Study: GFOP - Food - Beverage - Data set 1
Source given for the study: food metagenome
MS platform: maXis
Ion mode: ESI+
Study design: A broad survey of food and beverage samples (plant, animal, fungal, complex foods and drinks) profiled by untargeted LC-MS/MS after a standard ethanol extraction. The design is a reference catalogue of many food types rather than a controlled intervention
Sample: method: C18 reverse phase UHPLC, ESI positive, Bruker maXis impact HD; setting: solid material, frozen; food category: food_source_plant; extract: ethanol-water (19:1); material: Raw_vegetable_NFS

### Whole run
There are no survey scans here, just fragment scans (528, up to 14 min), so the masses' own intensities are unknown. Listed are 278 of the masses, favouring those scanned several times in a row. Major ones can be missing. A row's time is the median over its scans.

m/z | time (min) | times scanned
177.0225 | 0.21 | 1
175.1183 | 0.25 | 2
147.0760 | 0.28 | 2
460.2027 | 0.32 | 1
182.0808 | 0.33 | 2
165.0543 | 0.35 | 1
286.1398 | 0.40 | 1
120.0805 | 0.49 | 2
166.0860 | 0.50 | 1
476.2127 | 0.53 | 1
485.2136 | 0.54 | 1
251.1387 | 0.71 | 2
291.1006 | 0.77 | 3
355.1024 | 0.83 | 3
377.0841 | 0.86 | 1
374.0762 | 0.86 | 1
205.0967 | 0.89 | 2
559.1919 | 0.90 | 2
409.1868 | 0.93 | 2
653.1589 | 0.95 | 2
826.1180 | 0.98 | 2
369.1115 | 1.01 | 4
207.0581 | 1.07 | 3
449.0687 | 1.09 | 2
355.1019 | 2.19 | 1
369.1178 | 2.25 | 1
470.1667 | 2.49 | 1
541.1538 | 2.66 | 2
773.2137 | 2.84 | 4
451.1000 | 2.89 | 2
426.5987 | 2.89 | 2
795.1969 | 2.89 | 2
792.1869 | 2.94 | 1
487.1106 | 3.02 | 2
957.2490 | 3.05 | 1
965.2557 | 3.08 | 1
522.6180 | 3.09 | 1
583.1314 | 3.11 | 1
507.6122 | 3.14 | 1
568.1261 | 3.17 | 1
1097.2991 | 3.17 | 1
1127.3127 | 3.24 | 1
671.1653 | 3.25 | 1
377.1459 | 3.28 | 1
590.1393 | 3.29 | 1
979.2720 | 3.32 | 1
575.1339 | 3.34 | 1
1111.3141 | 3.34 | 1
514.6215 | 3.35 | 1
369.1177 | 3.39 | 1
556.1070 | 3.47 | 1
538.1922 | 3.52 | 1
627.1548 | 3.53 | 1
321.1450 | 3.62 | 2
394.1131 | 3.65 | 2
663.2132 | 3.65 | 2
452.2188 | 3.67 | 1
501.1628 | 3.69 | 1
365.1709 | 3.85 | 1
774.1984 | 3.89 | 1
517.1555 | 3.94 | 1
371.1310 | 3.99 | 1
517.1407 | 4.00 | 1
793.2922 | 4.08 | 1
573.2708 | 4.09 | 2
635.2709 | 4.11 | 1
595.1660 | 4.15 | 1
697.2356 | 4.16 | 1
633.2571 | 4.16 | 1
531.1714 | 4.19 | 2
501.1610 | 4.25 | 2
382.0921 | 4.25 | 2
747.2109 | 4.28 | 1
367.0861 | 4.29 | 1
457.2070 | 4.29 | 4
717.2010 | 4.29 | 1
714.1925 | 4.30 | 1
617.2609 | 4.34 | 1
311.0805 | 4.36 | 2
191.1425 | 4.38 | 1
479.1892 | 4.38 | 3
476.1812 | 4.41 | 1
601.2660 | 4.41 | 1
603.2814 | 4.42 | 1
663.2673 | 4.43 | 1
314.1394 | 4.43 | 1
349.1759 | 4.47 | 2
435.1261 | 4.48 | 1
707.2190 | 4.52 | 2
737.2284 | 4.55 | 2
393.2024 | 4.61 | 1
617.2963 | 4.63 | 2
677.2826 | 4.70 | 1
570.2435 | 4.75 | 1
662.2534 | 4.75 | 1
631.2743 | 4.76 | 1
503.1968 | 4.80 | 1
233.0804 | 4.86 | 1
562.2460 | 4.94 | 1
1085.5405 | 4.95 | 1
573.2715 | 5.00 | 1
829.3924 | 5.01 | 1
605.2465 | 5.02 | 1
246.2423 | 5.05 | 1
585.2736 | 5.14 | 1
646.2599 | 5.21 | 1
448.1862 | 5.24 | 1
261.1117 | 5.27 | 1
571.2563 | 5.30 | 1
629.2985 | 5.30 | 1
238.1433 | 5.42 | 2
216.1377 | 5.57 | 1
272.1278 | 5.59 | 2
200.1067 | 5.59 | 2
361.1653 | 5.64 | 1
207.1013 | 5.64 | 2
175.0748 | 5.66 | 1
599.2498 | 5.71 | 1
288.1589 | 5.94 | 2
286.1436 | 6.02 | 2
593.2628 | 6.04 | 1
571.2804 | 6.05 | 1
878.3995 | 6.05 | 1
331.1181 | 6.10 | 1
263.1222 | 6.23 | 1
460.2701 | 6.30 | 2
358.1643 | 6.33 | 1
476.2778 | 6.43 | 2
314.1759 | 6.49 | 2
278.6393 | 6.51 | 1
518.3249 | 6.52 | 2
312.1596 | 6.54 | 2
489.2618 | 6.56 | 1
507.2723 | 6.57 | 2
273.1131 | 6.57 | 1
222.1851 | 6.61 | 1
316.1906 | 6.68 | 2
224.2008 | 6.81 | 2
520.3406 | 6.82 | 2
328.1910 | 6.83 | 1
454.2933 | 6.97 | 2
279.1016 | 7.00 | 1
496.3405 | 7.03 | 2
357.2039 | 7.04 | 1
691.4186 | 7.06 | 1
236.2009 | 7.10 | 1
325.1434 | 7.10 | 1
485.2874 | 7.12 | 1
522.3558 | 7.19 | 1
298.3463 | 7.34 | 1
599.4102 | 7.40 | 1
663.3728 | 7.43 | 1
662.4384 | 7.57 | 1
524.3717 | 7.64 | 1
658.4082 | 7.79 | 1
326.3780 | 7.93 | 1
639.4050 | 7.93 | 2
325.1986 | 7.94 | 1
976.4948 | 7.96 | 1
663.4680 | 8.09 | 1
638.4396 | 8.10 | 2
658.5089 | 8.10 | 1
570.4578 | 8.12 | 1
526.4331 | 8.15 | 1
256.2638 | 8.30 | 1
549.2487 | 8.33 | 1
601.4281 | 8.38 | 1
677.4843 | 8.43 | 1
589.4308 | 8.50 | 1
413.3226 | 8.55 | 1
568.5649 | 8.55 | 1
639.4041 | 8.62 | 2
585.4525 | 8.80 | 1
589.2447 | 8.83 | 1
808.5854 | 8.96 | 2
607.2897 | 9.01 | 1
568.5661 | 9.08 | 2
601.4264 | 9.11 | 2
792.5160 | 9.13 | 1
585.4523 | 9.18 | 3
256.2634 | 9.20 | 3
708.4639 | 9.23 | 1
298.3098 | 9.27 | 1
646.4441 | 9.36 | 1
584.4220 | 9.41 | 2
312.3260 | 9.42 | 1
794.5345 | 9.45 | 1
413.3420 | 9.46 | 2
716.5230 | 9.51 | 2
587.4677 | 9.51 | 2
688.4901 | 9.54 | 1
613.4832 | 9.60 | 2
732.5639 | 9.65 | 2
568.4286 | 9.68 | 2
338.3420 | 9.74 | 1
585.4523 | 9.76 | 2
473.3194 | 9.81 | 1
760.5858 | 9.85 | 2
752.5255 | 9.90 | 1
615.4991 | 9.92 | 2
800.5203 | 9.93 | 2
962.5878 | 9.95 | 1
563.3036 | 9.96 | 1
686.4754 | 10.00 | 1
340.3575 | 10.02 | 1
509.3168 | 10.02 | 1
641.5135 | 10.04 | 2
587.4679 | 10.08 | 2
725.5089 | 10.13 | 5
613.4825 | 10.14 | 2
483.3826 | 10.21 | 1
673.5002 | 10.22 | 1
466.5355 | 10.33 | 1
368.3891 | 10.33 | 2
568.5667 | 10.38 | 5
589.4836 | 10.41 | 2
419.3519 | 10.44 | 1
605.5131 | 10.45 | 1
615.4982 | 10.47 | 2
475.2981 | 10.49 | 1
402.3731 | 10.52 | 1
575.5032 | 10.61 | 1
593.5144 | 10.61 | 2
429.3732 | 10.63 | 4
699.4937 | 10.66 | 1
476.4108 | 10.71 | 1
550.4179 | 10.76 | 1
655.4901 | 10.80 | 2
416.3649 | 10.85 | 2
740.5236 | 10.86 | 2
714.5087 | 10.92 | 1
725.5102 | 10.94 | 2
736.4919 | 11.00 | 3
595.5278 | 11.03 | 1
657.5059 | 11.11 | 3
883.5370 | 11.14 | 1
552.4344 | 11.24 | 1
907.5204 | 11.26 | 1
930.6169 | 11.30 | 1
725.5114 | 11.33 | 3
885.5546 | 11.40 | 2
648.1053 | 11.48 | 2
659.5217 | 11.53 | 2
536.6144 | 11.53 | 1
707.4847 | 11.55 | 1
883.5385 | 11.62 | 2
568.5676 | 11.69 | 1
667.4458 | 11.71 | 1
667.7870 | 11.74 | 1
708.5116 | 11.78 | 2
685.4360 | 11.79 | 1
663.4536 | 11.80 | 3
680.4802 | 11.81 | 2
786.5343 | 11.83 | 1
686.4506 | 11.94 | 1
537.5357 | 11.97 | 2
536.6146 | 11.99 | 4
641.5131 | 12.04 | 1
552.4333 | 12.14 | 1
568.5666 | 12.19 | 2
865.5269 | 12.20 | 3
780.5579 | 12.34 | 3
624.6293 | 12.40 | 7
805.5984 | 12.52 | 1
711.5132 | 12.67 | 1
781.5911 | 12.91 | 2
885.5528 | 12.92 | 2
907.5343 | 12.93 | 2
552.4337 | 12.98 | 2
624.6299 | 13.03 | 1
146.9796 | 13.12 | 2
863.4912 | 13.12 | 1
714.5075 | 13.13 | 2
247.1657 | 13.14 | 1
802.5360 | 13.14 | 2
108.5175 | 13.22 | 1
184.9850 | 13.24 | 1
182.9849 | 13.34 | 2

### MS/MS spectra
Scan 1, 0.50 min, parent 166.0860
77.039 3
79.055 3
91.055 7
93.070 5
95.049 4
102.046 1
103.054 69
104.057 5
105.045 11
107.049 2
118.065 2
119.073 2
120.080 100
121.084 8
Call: [M+H]+, C9H11NO2, NC(Cc1ccccc1)C(=O)O, Phenylalanine [level 2]. Belongs to Organic acids and derivatives / Carboxylic acids and derivatives.

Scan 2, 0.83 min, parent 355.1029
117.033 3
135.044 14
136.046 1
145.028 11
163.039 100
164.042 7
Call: C16H18O9, seen as [M+H]+. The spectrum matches Chlorogenic Acid, O=C(C=Cc1ccc(O)c(O)c1)OC1CC(O)(C(=O)O)CC(O)C1O (MSI level 2). Alternative with the same formula: Cryptochlorogenic acid (O=C(C=Cc1ccc(O)c(O)c1)OC1C(O)CC(O)(C(=O)O)CC1O). Belongs to Organooxygen compounds.

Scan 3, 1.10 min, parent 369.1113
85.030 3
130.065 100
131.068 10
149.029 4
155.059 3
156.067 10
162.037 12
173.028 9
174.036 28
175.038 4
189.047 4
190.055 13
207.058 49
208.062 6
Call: Precursor loses C6H10O5 to 207.058. Likely 3-Indolylmethyldesulfoglucosinolate, OCC1OC(SC(Cc2c[nH]c3ccccc23)=NO)C(O)C(O)C1O (C16H20N2O6S, [M+H]+).
Candidates for C16H20N2O6S [M+H]+, with the chance of each:
  3-Indolylmethyldesulfoglucosinolate, OCC1OC(SC(Cc2c[nH]c3ccccc23)=NO)C(O)C(O)C1O, p=77%
  none of these, p=23%

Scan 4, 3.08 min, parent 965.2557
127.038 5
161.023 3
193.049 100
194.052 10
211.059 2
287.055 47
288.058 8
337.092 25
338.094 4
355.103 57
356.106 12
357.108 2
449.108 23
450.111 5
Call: [M+H]+ of C43H48O25; a weak lead is COc1cc(C=CC(=O)OC2C(OC3C(Oc4c(-c5ccc(O)cc5)oc5cc(OC6OC(CO)C(O)C(O)C6O)cc(O)c5c4=O)OC(CO)C(O)C3O)OC(CO)C(O)C2O)cc(O)c1O or something close to it. Likely class: Flavonoids.
Candidates for C43H48O25 [M+H]+, with the chance of each:
  COc1cc(C=CC(=O)OC2C(OC3C(Oc4c(-c5ccc(O)cc5)oc5cc(OC6OC(CO)C(O)C(O)C6O)cc(O)c5c4=O)OC(CO)C(O)C3O)OC(CO)C(O)C2O)cc(O)c1O, p=15%
  none of these, p=85%

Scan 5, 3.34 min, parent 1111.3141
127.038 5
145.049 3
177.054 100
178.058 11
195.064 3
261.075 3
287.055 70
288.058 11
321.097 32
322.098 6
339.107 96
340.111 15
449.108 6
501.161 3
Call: COc1cc(C=CC(=O)OC2C(OC3C(Oc4c(-c5ccc(O)cc5)oc5cc(OC6OC(CO)C(OC7OC(CO)C(O)C(O)C7O)C(O)C6O)cc(O)c5c4=O)OC(CO)C(O)C3O)OC(CO)C(O)C2O)ccc1O or a close isomer (C49H58O29, [M+H]+). Likely class: Flavonoids.

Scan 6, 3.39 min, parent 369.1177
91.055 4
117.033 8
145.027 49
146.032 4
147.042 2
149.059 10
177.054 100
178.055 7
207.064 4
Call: 3-O-Feruloylquinic acid, COc1cc(C=CC(=O)OC2CC(O)(C(=O)O)CC(O)C2O)ccc1O or a close isomer (C17H20O9, [M+H]+). Likely class: Organooxygen compounds.
Candidates for C17H20O9 [M+H]+, with the chance of each:
  3-O-Feruloylquinic acid, COc1cc(C=CC(=O)OC2CC(O)(C(=O)O)CC(O)C2O)ccc1O, p=36%
  COc1ccc(C=CC(=O)OC2CC(O)(C(=O)O)CC(O)C2O)cc1O, p=8%
  4-Feruloylquinic acid, COc1cc(C=CC(=O)OC2C(O)CC(O)(C(=O)O)CC2O)ccc1O, p=4%
  none of these, p=52%

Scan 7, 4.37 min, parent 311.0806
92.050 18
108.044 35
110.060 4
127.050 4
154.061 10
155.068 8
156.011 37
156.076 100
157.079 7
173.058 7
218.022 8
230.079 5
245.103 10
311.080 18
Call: Likely Sulfadimethoxine, COc1cc(NS(=O)(=O)c2ccc(N)cc2)nc(OC)n1 (C12H14N4O4S, [M+H]+). Likely class: Benzene and substituted derivatives.
Candidates for C12H14N4O4S [M+H]+, with the chance of each:
  Sulfadimethoxine, COc1cc(NS(=O)(=O)c2ccc(N)cc2)nc(OC)n1, p=79%
  sulphamoprine, COc1cc(OC)nc(NS(=O)(=O)c2ccc(N)cc2)n1, p=9%
  Sulfadoxine, COc1ncnc(NS(=O)(=O)c2ccc(N)cc2)c1OC, p=5%
  none of these, p=7%

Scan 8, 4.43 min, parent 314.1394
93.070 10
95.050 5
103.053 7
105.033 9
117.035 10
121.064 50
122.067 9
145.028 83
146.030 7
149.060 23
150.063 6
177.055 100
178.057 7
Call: Neutral formula C18H19NO4 ([M+H]+); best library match feruloyltyramine, SMILES C(CNC(=O)C=Cc1ccc(O)c(OC)c1)c1ccc(O)cc1. Class: Phenols.

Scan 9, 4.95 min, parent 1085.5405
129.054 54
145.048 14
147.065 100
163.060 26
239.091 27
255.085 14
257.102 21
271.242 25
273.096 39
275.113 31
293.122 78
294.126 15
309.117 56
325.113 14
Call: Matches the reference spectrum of Capsianoside ii. Formula C50H84O25, ion [M+H]+, structure C(=C)C(C)(CCC=C(C)CCC=C(C)CCC=C(C)COC1OC(C)C(O)C(OC2OC(COC3OC(C)C(O)C(O)C3O)C(O)C(O)C2O)C1O)OC1OC(CO)C(O)C(O)C1OC1OC(CO)C(O)C(O)C1O. Isomers are not excluded. (Lipids and lipid-like molecules / Prenol lipids)

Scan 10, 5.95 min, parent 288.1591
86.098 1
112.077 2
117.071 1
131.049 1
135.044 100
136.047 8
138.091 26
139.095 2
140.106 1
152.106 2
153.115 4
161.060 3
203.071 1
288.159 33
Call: C17H21NO3, seen as [M+H]+. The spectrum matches Piperanine, O=C(C=CCCc1ccc2c(c1)OCO2)N1CCCCC1 (MSI level 2). Compound class: Benzodioxoles.

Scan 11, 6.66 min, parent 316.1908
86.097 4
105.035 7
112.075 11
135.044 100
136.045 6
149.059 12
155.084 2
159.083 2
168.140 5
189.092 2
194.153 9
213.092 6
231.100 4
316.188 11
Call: Formula C19H25NO3, ion [M+H]+. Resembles piperettine (O=C(CCCCC=Cc1ccc2c(c1)OCO2)N1CCCCC1) but not peak for peak; possibly an isomer. Class: Organoheterocyclic compounds > Benzodioxoles.

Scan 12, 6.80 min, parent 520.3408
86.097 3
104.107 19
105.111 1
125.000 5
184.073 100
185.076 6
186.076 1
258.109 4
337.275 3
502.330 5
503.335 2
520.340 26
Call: Lipid: LPC 18:2 (C26H50NO7P, [M+H]+).

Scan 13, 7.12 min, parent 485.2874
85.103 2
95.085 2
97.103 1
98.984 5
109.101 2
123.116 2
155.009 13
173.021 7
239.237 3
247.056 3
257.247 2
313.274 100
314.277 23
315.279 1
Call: LPG 16:0, C22H45O9P, [M+H]+ (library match).

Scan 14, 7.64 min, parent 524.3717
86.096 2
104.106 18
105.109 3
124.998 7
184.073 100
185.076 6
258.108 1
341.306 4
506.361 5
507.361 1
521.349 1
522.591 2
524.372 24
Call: lysophosphatidylcholine; LPC 18:0; C26H54NO7P; [M+H]+. The spectrum gives chain length, not branching or attachment site.

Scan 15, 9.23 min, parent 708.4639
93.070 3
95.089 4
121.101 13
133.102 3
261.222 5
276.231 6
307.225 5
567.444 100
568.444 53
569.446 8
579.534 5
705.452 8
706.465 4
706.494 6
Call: [M+H]+ of PE 34:6, C39H66NO8P (rule-based lipid annotation).

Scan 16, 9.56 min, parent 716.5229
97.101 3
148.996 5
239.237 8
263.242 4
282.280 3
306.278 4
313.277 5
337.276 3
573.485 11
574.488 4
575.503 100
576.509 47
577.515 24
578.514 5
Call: Level 3: PE 34:2 | C39H74NO8P | [M+H]+.

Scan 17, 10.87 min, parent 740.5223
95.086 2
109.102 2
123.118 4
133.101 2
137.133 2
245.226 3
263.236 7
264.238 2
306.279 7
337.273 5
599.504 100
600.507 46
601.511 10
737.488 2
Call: Level 3: PE 36:4 | C41H74NO8P | [M+H]+.

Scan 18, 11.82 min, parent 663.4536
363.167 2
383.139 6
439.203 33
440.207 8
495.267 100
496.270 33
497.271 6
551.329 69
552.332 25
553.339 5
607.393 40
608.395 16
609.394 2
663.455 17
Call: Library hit: Tris(2,4-di-tert-butylphenyl)phosphate; C42H63O4P; [M+H]+; CC(C)(C)c1ccc(OP(=O)(Oc2ccc(C(C)(C)C)cc2C(C)(C)C)Oc2ccc(C(C)(C)C)cc2C(C)(C)C)c(C(C)(C)C)c1. Belongs to Organic acids and derivatives > Organic phosphoric acids and derivatives.

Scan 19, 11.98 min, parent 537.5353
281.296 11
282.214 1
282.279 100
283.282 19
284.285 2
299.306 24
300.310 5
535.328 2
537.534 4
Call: [M+H]+ of C34H68N2O2; a weak lead is N-[2-(hexadecanoylamino)ethyl]hexadecanamide, CCCCCCCCCCCCCCCC(=O)NCCNC(=O)CCCCCCCCCCCCCCC or something close to it.

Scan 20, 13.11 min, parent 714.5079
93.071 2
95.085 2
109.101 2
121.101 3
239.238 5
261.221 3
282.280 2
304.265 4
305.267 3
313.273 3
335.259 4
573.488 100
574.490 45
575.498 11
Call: [M+H]+ of PE 34:3, C39H72NO8P (rule-based lipid annotation).

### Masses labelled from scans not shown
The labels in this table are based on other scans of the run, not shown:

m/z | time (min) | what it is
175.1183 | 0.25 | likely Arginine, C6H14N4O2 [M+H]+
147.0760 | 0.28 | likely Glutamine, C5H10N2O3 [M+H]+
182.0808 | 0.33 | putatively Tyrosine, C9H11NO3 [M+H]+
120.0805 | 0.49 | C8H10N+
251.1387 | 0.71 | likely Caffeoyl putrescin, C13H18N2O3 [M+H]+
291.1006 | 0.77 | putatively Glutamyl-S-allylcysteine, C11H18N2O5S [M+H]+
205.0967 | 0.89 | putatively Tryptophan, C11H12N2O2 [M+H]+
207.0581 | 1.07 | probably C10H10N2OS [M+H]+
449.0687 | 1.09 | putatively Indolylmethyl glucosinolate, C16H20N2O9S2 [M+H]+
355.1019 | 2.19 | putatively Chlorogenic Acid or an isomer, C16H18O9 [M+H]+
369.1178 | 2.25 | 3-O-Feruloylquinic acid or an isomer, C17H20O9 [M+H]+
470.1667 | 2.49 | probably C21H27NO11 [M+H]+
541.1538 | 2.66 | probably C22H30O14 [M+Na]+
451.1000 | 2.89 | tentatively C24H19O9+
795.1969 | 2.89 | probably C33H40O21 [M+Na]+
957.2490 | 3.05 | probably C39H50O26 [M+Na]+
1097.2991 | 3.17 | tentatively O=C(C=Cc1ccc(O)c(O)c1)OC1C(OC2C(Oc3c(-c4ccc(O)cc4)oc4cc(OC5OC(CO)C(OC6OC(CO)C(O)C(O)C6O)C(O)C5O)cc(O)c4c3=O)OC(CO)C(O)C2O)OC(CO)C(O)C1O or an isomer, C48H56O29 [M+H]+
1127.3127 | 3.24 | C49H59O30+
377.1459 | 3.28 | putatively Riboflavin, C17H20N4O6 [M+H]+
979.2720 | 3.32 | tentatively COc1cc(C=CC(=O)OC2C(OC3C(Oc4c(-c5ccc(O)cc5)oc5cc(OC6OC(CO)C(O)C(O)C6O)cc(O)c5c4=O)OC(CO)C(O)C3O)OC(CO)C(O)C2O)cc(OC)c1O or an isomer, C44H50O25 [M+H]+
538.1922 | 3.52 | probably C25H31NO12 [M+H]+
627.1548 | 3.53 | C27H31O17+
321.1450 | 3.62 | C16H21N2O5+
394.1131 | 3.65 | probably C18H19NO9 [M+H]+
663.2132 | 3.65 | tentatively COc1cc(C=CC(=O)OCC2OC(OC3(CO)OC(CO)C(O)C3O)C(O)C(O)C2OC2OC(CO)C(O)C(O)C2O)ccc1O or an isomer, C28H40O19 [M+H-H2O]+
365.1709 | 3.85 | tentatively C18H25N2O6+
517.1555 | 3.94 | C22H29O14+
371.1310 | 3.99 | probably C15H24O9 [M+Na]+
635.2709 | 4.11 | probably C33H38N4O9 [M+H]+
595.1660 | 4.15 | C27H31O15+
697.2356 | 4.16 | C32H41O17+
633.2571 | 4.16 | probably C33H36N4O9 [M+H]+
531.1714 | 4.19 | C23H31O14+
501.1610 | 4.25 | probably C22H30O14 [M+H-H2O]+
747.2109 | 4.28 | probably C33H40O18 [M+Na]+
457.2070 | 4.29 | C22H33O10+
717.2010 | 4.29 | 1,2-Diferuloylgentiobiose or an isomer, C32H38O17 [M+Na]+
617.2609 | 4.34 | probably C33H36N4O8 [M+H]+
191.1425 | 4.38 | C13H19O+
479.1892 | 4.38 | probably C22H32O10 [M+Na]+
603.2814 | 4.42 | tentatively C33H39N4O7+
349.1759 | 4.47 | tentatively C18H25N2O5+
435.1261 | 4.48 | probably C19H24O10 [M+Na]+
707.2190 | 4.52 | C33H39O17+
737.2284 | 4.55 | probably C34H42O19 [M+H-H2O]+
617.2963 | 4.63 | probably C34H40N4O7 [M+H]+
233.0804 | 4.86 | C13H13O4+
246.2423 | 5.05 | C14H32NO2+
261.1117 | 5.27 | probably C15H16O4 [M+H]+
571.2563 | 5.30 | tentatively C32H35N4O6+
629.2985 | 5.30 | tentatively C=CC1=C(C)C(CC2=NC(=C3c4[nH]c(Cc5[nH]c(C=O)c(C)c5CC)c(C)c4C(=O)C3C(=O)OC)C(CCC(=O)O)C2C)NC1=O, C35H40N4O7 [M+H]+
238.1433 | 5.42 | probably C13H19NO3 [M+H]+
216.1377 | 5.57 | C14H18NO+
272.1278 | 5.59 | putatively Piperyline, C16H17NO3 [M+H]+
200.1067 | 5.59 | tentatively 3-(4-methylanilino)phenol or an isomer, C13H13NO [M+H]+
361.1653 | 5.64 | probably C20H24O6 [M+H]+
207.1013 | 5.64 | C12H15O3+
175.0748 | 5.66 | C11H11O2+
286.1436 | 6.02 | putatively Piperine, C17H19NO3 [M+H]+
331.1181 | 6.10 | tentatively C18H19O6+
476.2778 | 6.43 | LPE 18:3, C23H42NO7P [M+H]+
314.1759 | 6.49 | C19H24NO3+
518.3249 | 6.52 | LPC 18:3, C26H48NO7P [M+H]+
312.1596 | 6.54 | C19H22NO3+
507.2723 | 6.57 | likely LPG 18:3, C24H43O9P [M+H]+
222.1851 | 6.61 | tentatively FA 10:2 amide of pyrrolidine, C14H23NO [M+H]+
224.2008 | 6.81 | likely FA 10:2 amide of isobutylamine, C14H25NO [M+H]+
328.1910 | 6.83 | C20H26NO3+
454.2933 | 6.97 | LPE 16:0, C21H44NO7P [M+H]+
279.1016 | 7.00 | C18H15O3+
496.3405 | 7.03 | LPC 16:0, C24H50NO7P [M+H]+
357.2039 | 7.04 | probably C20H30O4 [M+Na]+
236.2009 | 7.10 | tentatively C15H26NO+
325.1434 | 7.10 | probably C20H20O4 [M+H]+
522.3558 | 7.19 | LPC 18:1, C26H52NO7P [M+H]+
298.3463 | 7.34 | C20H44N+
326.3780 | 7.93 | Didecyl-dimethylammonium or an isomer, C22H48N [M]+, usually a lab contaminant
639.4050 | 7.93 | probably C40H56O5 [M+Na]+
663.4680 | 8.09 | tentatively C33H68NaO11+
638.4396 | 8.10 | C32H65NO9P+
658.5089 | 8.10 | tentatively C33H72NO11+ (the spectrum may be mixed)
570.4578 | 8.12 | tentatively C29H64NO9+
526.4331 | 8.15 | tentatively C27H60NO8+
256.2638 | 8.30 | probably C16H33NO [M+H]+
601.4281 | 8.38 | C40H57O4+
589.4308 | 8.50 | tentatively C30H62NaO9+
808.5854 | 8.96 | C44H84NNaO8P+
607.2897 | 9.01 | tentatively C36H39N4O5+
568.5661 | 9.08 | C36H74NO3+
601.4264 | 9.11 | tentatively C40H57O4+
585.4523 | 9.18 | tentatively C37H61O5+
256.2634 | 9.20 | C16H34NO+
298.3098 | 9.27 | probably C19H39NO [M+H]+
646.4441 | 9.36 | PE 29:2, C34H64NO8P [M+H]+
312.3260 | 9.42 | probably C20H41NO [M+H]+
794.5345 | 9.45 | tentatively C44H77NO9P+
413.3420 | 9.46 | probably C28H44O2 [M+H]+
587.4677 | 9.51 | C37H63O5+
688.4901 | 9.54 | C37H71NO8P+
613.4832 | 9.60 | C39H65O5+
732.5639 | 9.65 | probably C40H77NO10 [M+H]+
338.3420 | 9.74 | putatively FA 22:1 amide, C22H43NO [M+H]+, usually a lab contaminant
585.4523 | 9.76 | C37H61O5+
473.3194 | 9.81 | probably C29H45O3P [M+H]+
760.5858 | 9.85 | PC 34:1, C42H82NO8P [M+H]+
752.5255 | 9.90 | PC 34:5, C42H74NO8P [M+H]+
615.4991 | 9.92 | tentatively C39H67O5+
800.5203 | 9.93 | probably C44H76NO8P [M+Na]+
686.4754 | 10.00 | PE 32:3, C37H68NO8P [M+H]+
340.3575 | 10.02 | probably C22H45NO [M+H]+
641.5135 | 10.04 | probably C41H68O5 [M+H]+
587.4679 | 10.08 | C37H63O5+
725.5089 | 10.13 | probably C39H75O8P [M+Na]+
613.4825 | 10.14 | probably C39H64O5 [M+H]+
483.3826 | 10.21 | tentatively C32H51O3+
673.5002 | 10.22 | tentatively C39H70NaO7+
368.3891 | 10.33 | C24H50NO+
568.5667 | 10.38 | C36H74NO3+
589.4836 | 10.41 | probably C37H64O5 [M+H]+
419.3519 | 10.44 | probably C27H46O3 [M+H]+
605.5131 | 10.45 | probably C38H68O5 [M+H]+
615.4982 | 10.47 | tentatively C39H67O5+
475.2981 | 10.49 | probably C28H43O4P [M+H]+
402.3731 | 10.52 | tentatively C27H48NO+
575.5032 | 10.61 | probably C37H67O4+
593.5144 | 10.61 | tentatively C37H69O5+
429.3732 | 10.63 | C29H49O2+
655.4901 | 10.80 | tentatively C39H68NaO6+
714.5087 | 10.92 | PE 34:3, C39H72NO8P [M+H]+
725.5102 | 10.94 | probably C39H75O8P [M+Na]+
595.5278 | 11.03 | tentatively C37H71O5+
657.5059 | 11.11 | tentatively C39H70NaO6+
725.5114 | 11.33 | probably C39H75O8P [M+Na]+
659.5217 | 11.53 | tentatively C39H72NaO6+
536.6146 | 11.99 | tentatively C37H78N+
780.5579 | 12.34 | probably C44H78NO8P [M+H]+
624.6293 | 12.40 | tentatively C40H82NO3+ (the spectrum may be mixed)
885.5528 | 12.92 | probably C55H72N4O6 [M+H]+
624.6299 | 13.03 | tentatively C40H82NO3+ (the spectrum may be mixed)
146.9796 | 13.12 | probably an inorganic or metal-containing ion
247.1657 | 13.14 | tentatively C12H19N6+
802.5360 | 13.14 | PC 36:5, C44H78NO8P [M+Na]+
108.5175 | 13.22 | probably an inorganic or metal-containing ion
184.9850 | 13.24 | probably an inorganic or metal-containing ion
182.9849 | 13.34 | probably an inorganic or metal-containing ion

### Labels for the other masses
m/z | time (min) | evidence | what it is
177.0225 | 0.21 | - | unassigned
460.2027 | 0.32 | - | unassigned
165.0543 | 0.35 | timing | probably [M+H-NH3]+ of the molecule that gives 182.0808 (putatively Tyrosine)
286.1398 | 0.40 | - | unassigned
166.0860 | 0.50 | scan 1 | putatively Phenylalanine, C9H11NO2 [M+H]+
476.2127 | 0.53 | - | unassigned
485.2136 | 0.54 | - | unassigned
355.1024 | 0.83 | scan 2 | putatively Chlorogenic Acid or an isomer, C16H18O9 [M+H]+
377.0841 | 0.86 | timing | probably [M+Na]+ of the molecule that gives 355.1024 (putatively Chlorogenic Acid or an isomer)
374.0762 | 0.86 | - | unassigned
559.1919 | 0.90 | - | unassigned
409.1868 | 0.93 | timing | probably [2M+H]+ of the molecule that gives 205.0967 (putatively Tryptophan)
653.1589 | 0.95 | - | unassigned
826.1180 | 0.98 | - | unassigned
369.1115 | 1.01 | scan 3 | likely 3-Indolylmethyldesulfoglucosinolate, C16H20N2O6S [M+H]+
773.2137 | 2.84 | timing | probably [M+H]+ of the molecule that gives 795.1969 (C33H40O21)
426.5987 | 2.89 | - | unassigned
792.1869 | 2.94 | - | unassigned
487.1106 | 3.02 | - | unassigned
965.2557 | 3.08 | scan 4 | tentatively COc1cc(C=CC(=O)OC2C(OC3C(Oc4c(-c5ccc(O)cc5)oc5cc(OC6OC(CO)C(O)C(O)C6O)cc(O)c5c4=O)OC(CO)C(O)C3O)OC(CO)C(O)C2O)cc(O)c1O or an isomer, C43H48O25 [M+H]+
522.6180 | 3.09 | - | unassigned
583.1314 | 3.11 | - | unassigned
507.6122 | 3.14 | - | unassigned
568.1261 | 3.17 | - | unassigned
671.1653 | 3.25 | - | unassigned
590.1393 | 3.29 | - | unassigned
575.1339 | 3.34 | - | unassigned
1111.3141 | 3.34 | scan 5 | COc1cc(C=CC(=O)OC2C(OC3C(Oc4c(-c5ccc(O)cc5)oc5cc(OC6OC(CO)C(OC7OC(CO)C(O)C(O)C7O)C(O)C6O)cc(O)c5c4=O)OC(CO)C(O)C3O)OC(CO)C(O)C2O)ccc1O or an isomer, C49H58O29 [M+H]+
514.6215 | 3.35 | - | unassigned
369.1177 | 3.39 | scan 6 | 3-O-Feruloylquinic acid or an isomer, C17H20O9 [M+H]+
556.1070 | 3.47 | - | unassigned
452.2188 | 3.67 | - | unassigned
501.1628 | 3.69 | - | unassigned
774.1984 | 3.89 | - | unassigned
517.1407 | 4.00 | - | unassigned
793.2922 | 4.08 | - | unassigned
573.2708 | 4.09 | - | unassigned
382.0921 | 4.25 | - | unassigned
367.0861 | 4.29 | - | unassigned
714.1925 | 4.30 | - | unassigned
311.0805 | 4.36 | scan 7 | likely Sulfadimethoxine, C12H14N4O4S [M+H]+, often an added standard
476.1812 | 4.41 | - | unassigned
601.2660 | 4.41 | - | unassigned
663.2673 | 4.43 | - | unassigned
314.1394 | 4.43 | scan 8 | putatively feruloyltyramine, C18H19NO4 [M+H]+
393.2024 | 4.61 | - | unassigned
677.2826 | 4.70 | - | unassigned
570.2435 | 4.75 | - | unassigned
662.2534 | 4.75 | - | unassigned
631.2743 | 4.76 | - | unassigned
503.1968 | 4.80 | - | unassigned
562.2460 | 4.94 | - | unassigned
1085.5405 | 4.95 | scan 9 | putatively Capsianoside ii or an isomer, C50H84O25 [M+H]+
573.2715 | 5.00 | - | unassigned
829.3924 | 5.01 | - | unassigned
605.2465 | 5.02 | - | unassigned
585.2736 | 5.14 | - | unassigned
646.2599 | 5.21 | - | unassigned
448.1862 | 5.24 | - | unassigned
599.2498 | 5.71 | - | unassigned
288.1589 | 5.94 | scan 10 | putatively Piperanine, C17H21NO3 [M+H]+
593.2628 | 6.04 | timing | probably [2M+Na]+ of the molecule that gives 286.1436 (putatively Piperine)
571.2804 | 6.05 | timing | probably [2M+H]+ of the molecule that gives 286.1436 (putatively Piperine)
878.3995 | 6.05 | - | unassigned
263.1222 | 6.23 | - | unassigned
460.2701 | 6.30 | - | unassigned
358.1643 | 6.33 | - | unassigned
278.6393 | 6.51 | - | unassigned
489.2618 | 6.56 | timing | probably [M+H-H2O]+ of the molecule that gives 507.2723 (likely LPG 18:3)
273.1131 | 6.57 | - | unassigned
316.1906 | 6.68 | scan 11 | tentatively piperettine or an isomer, C19H25NO3 [M+H]+
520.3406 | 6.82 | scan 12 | LPC 18:2, C26H50NO7P [M+H]+
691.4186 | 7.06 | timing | probably [2M+Na]+ of the molecule that gives 357.2039 (C20H30O4)
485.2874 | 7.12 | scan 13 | putatively LPG 16:0, C22H45O9P [M+H]+
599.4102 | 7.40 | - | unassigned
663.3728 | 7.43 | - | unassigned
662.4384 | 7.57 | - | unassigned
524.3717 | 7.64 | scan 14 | LPC 18:0, C26H54NO7P [M+H]+
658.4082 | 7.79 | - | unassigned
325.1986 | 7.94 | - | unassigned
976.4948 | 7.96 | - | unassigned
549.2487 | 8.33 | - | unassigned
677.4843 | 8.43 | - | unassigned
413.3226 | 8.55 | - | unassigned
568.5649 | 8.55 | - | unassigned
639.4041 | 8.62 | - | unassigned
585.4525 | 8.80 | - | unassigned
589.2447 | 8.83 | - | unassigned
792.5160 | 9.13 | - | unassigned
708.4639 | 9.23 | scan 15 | PE 34:6, C39H66NO8P [M+H]+
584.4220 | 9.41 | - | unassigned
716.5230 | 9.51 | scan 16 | PE 34:2, C39H74NO8P [M+H]+
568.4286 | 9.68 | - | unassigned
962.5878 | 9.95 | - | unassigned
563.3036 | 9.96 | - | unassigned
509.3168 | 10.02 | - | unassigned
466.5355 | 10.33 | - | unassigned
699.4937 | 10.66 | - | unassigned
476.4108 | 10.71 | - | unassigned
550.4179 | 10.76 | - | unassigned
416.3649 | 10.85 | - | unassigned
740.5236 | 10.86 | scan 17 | PE 36:4, C41H74NO8P [M+H]+
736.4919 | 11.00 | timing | probably [M+Na]+ of the molecule that gives 714.5087 (PE 34:3)
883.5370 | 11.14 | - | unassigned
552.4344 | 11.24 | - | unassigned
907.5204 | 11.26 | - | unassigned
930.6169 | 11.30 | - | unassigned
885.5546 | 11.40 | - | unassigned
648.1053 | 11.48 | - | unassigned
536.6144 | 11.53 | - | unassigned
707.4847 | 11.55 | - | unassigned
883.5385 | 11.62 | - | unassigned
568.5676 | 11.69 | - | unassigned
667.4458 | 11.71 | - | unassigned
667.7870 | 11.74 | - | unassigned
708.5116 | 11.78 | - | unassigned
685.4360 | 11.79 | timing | probably [M+Na]+ of the molecule that gives 663.4536 (putatively Tris(2,4-di-tert-butylphenyl)phosphate), usually a lab contaminant
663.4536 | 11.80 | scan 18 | putatively Tris(2,4-di-tert-butylphenyl)phosphate, C42H63O4P [M+H]+, usually a lab contaminant
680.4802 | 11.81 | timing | probably [M+NH4]+ of the molecule that gives 663.4536 (putatively Tris(2,4-di-tert-butylphenyl)phosphate), usually a lab contaminant
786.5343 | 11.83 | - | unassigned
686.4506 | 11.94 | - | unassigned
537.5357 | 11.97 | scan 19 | tentatively N-[2-(hexadecanoylamino)ethyl]hexadecanamide or an isomer, C34H68N2O2 [M+H]+, usually a lab contaminant
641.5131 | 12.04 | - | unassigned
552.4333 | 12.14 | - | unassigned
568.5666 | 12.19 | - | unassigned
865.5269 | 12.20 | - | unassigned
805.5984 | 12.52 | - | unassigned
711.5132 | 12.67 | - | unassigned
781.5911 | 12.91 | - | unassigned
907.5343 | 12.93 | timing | probably [M+Na]+ of the molecule that gives 885.5528 (C55H72N4O6)
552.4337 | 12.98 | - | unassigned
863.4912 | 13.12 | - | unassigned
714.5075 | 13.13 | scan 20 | PE 34:3, C39H72NO8P [M+H]+

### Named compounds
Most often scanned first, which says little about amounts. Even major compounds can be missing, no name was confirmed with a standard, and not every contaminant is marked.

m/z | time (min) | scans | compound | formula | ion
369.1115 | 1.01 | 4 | likely 3-Indolylmethyldesulfoglucosinolate | C16H20N2O6S | [M+H]+
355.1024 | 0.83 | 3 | putatively Chlorogenic Acid or an isomer | C16H18O9 | [M+H]+
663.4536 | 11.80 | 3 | putatively Tris(2,4-di-tert-butylphenyl)phosphate, usually a lab contaminant | C42H63O4P | [M+H]+
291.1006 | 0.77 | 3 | putatively Glutamyl-S-allylcysteine | C11H18N2O5S | [M+H]+
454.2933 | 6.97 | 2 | LPE 16:0 | C21H44NO7P | [M+H]+
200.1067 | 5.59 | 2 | tentatively 3-(4-methylanilino)phenol or an isomer | C13H13NO | [M+H]+
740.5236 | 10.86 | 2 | PE 36:4 | C41H74NO8P | [M+H]+
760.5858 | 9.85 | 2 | PC 34:1 | C42H82NO8P | [M+H]+
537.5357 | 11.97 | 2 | tentatively N-[2-(hexadecanoylamino)ethyl]hexadecanamide or an isomer, usually a lab contaminant | C34H68N2O2 | [M+H]+
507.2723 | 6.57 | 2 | likely LPG 18:3 | C24H43O9P | [M+H]+
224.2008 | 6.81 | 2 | likely FA 10:2 amide of isobutylamine | C14H25NO | [M+H]+
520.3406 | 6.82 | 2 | LPC 18:2 | C26H50NO7P | [M+H]+
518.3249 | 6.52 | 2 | LPC 18:3 | C26H48NO7P | [M+H]+
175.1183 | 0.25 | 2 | likely Arginine | C6H14N4O2 | [M+H]+
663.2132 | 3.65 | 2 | tentatively COc1cc(C=CC(=O)OCC2OC(OC3(CO)OC(CO)C(O)C3O)C(O)C(O)C2OC2OC(CO)C(O)C(O)C2O)ccc1O or an isomer | C28H40O19 | [M+H-H2O]+
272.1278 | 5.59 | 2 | putatively Piperyline | C16H17NO3 | [M+H]+
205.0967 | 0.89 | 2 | putatively Tryptophan | C11H12N2O2 | [M+H]+
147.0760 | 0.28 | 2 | likely Glutamine | C5H10N2O3 | [M+H]+
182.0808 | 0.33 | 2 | putatively Tyrosine | C9H11NO3 | [M+H]+
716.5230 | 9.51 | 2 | PE 34:2 | C39H74NO8P | [M+H]+
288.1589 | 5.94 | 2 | putatively Piperanine | C17H21NO3 | [M+H]+
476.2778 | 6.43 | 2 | LPE 18:3 | C23H42NO7P | [M+H]+
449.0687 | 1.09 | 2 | putatively Indolylmethyl glucosinolate | C16H20N2O9S2 | [M+H]+
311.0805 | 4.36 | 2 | likely Sulfadimethoxine, often an added standard | C12H14N4O4S | [M+H]+
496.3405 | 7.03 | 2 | LPC 16:0 | C24H50NO7P | [M+H]+
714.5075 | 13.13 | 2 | PE 34:3 | C39H72NO8P | [M+H]+
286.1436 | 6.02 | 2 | putatively Piperine | C17H19NO3 | [M+H]+
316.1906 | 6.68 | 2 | tentatively piperettine or an isomer | C19H25NO3 | [M+H]+
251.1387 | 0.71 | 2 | likely Caffeoyl putrescin | C13H18N2O3 | [M+H]+
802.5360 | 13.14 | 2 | PC 36:5 | C44H78NO8P | [M+Na]+
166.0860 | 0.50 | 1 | putatively Phenylalanine | C9H11NO2 | [M+H]+
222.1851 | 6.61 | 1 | tentatively FA 10:2 amide of pyrrolidine | C14H23NO | [M+H]+
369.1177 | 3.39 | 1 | 3-O-Feruloylquinic acid or an isomer | C17H20O9 | [M+H]+
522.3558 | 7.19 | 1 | LPC 18:1 | C26H52NO7P | [M+H]+
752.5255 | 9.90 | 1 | PC 34:5 | C42H74NO8P | [M+H]+
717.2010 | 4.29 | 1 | 1,2-Diferuloylgentiobiose or an isomer | C32H38O17 | [M+Na]+
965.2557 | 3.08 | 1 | tentatively COc1cc(C=CC(=O)OC2C(OC3C(Oc4c(-c5ccc(O)cc5)oc5cc(OC6OC(CO)C(O)C(O)C6O)cc(O)c5c4=O)OC(CO)C(O)C3O)OC(CO)C(O)C2O)cc(O)c1O or an isomer | C43H48O25 | [M+H]+
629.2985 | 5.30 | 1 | tentatively C=CC1=C(C)C(CC2=NC(=C3c4[nH]c(Cc5[nH]c(C=O)c(C)c5CC)c(C)c4C(=O)C3C(=O)OC)C(CCC(=O)O)C2C)NC1=O | C35H40N4O7 | [M+H]+
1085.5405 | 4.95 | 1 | putatively Capsianoside ii or an isomer | C50H84O25 | [M+H]+
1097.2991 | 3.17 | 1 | tentatively O=C(C=Cc1ccc(O)c(O)c1)OC1C(OC2C(Oc3c(-c4ccc(O)cc4)oc4cc(OC5OC(CO)C(OC6OC(CO)C(O)C(O)C6O)C(O)C5O)cc(O)c4c3=O)OC(CO)C(O)C2O)OC(CO)C(O)C1O or an isomer | C48H56O29 | [M+H]+
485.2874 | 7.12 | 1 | putatively LPG 16:0 | C22H45O9P | [M+H]+
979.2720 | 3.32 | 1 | tentatively COc1cc(C=CC(=O)OC2C(OC3C(Oc4c(-c5ccc(O)cc5)oc5cc(OC6OC(CO)C(O)C(O)C6O)cc(O)c5c4=O)OC(CO)C(O)C3O)OC(CO)C(O)C2O)cc(OC)c1O or an isomer | C44H50O25 | [M+H]+
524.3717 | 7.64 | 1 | LPC 18:0 | C26H54NO7P | [M+H]+
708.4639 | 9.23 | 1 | PE 34:6 | C39H66NO8P | [M+H]+
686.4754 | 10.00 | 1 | PE 32:3 | C37H68NO8P | [M+H]+
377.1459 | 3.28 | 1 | putatively Riboflavin | C17H20N4O6 | [M+H]+
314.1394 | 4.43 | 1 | putatively feruloyltyramine | C18H19NO4 | [M+H]+
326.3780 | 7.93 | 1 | Didecyl-dimethylammonium or an isomer, usually a lab contaminant | C22H48N | [M]+
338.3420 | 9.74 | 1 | putatively FA 22:1 amide, usually a lab contaminant | C22H43NO | [M+H]+
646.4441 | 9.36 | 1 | PE 29:2 | C34H64NO8P | [M+H]+
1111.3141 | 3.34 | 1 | COc1cc(C=CC(=O)OC2C(OC3C(Oc4c(-c5ccc(O)cc5)oc5cc(OC6OC(CO)C(OC7OC(CO)C(O)C(O)C7O)C(O)C6O)cc(O)c5c4=O)OC(CO)C(O)C3O)OC(CO)C(O)C2O)ccc1O or an isomer | C49H58O29 | [M+H]+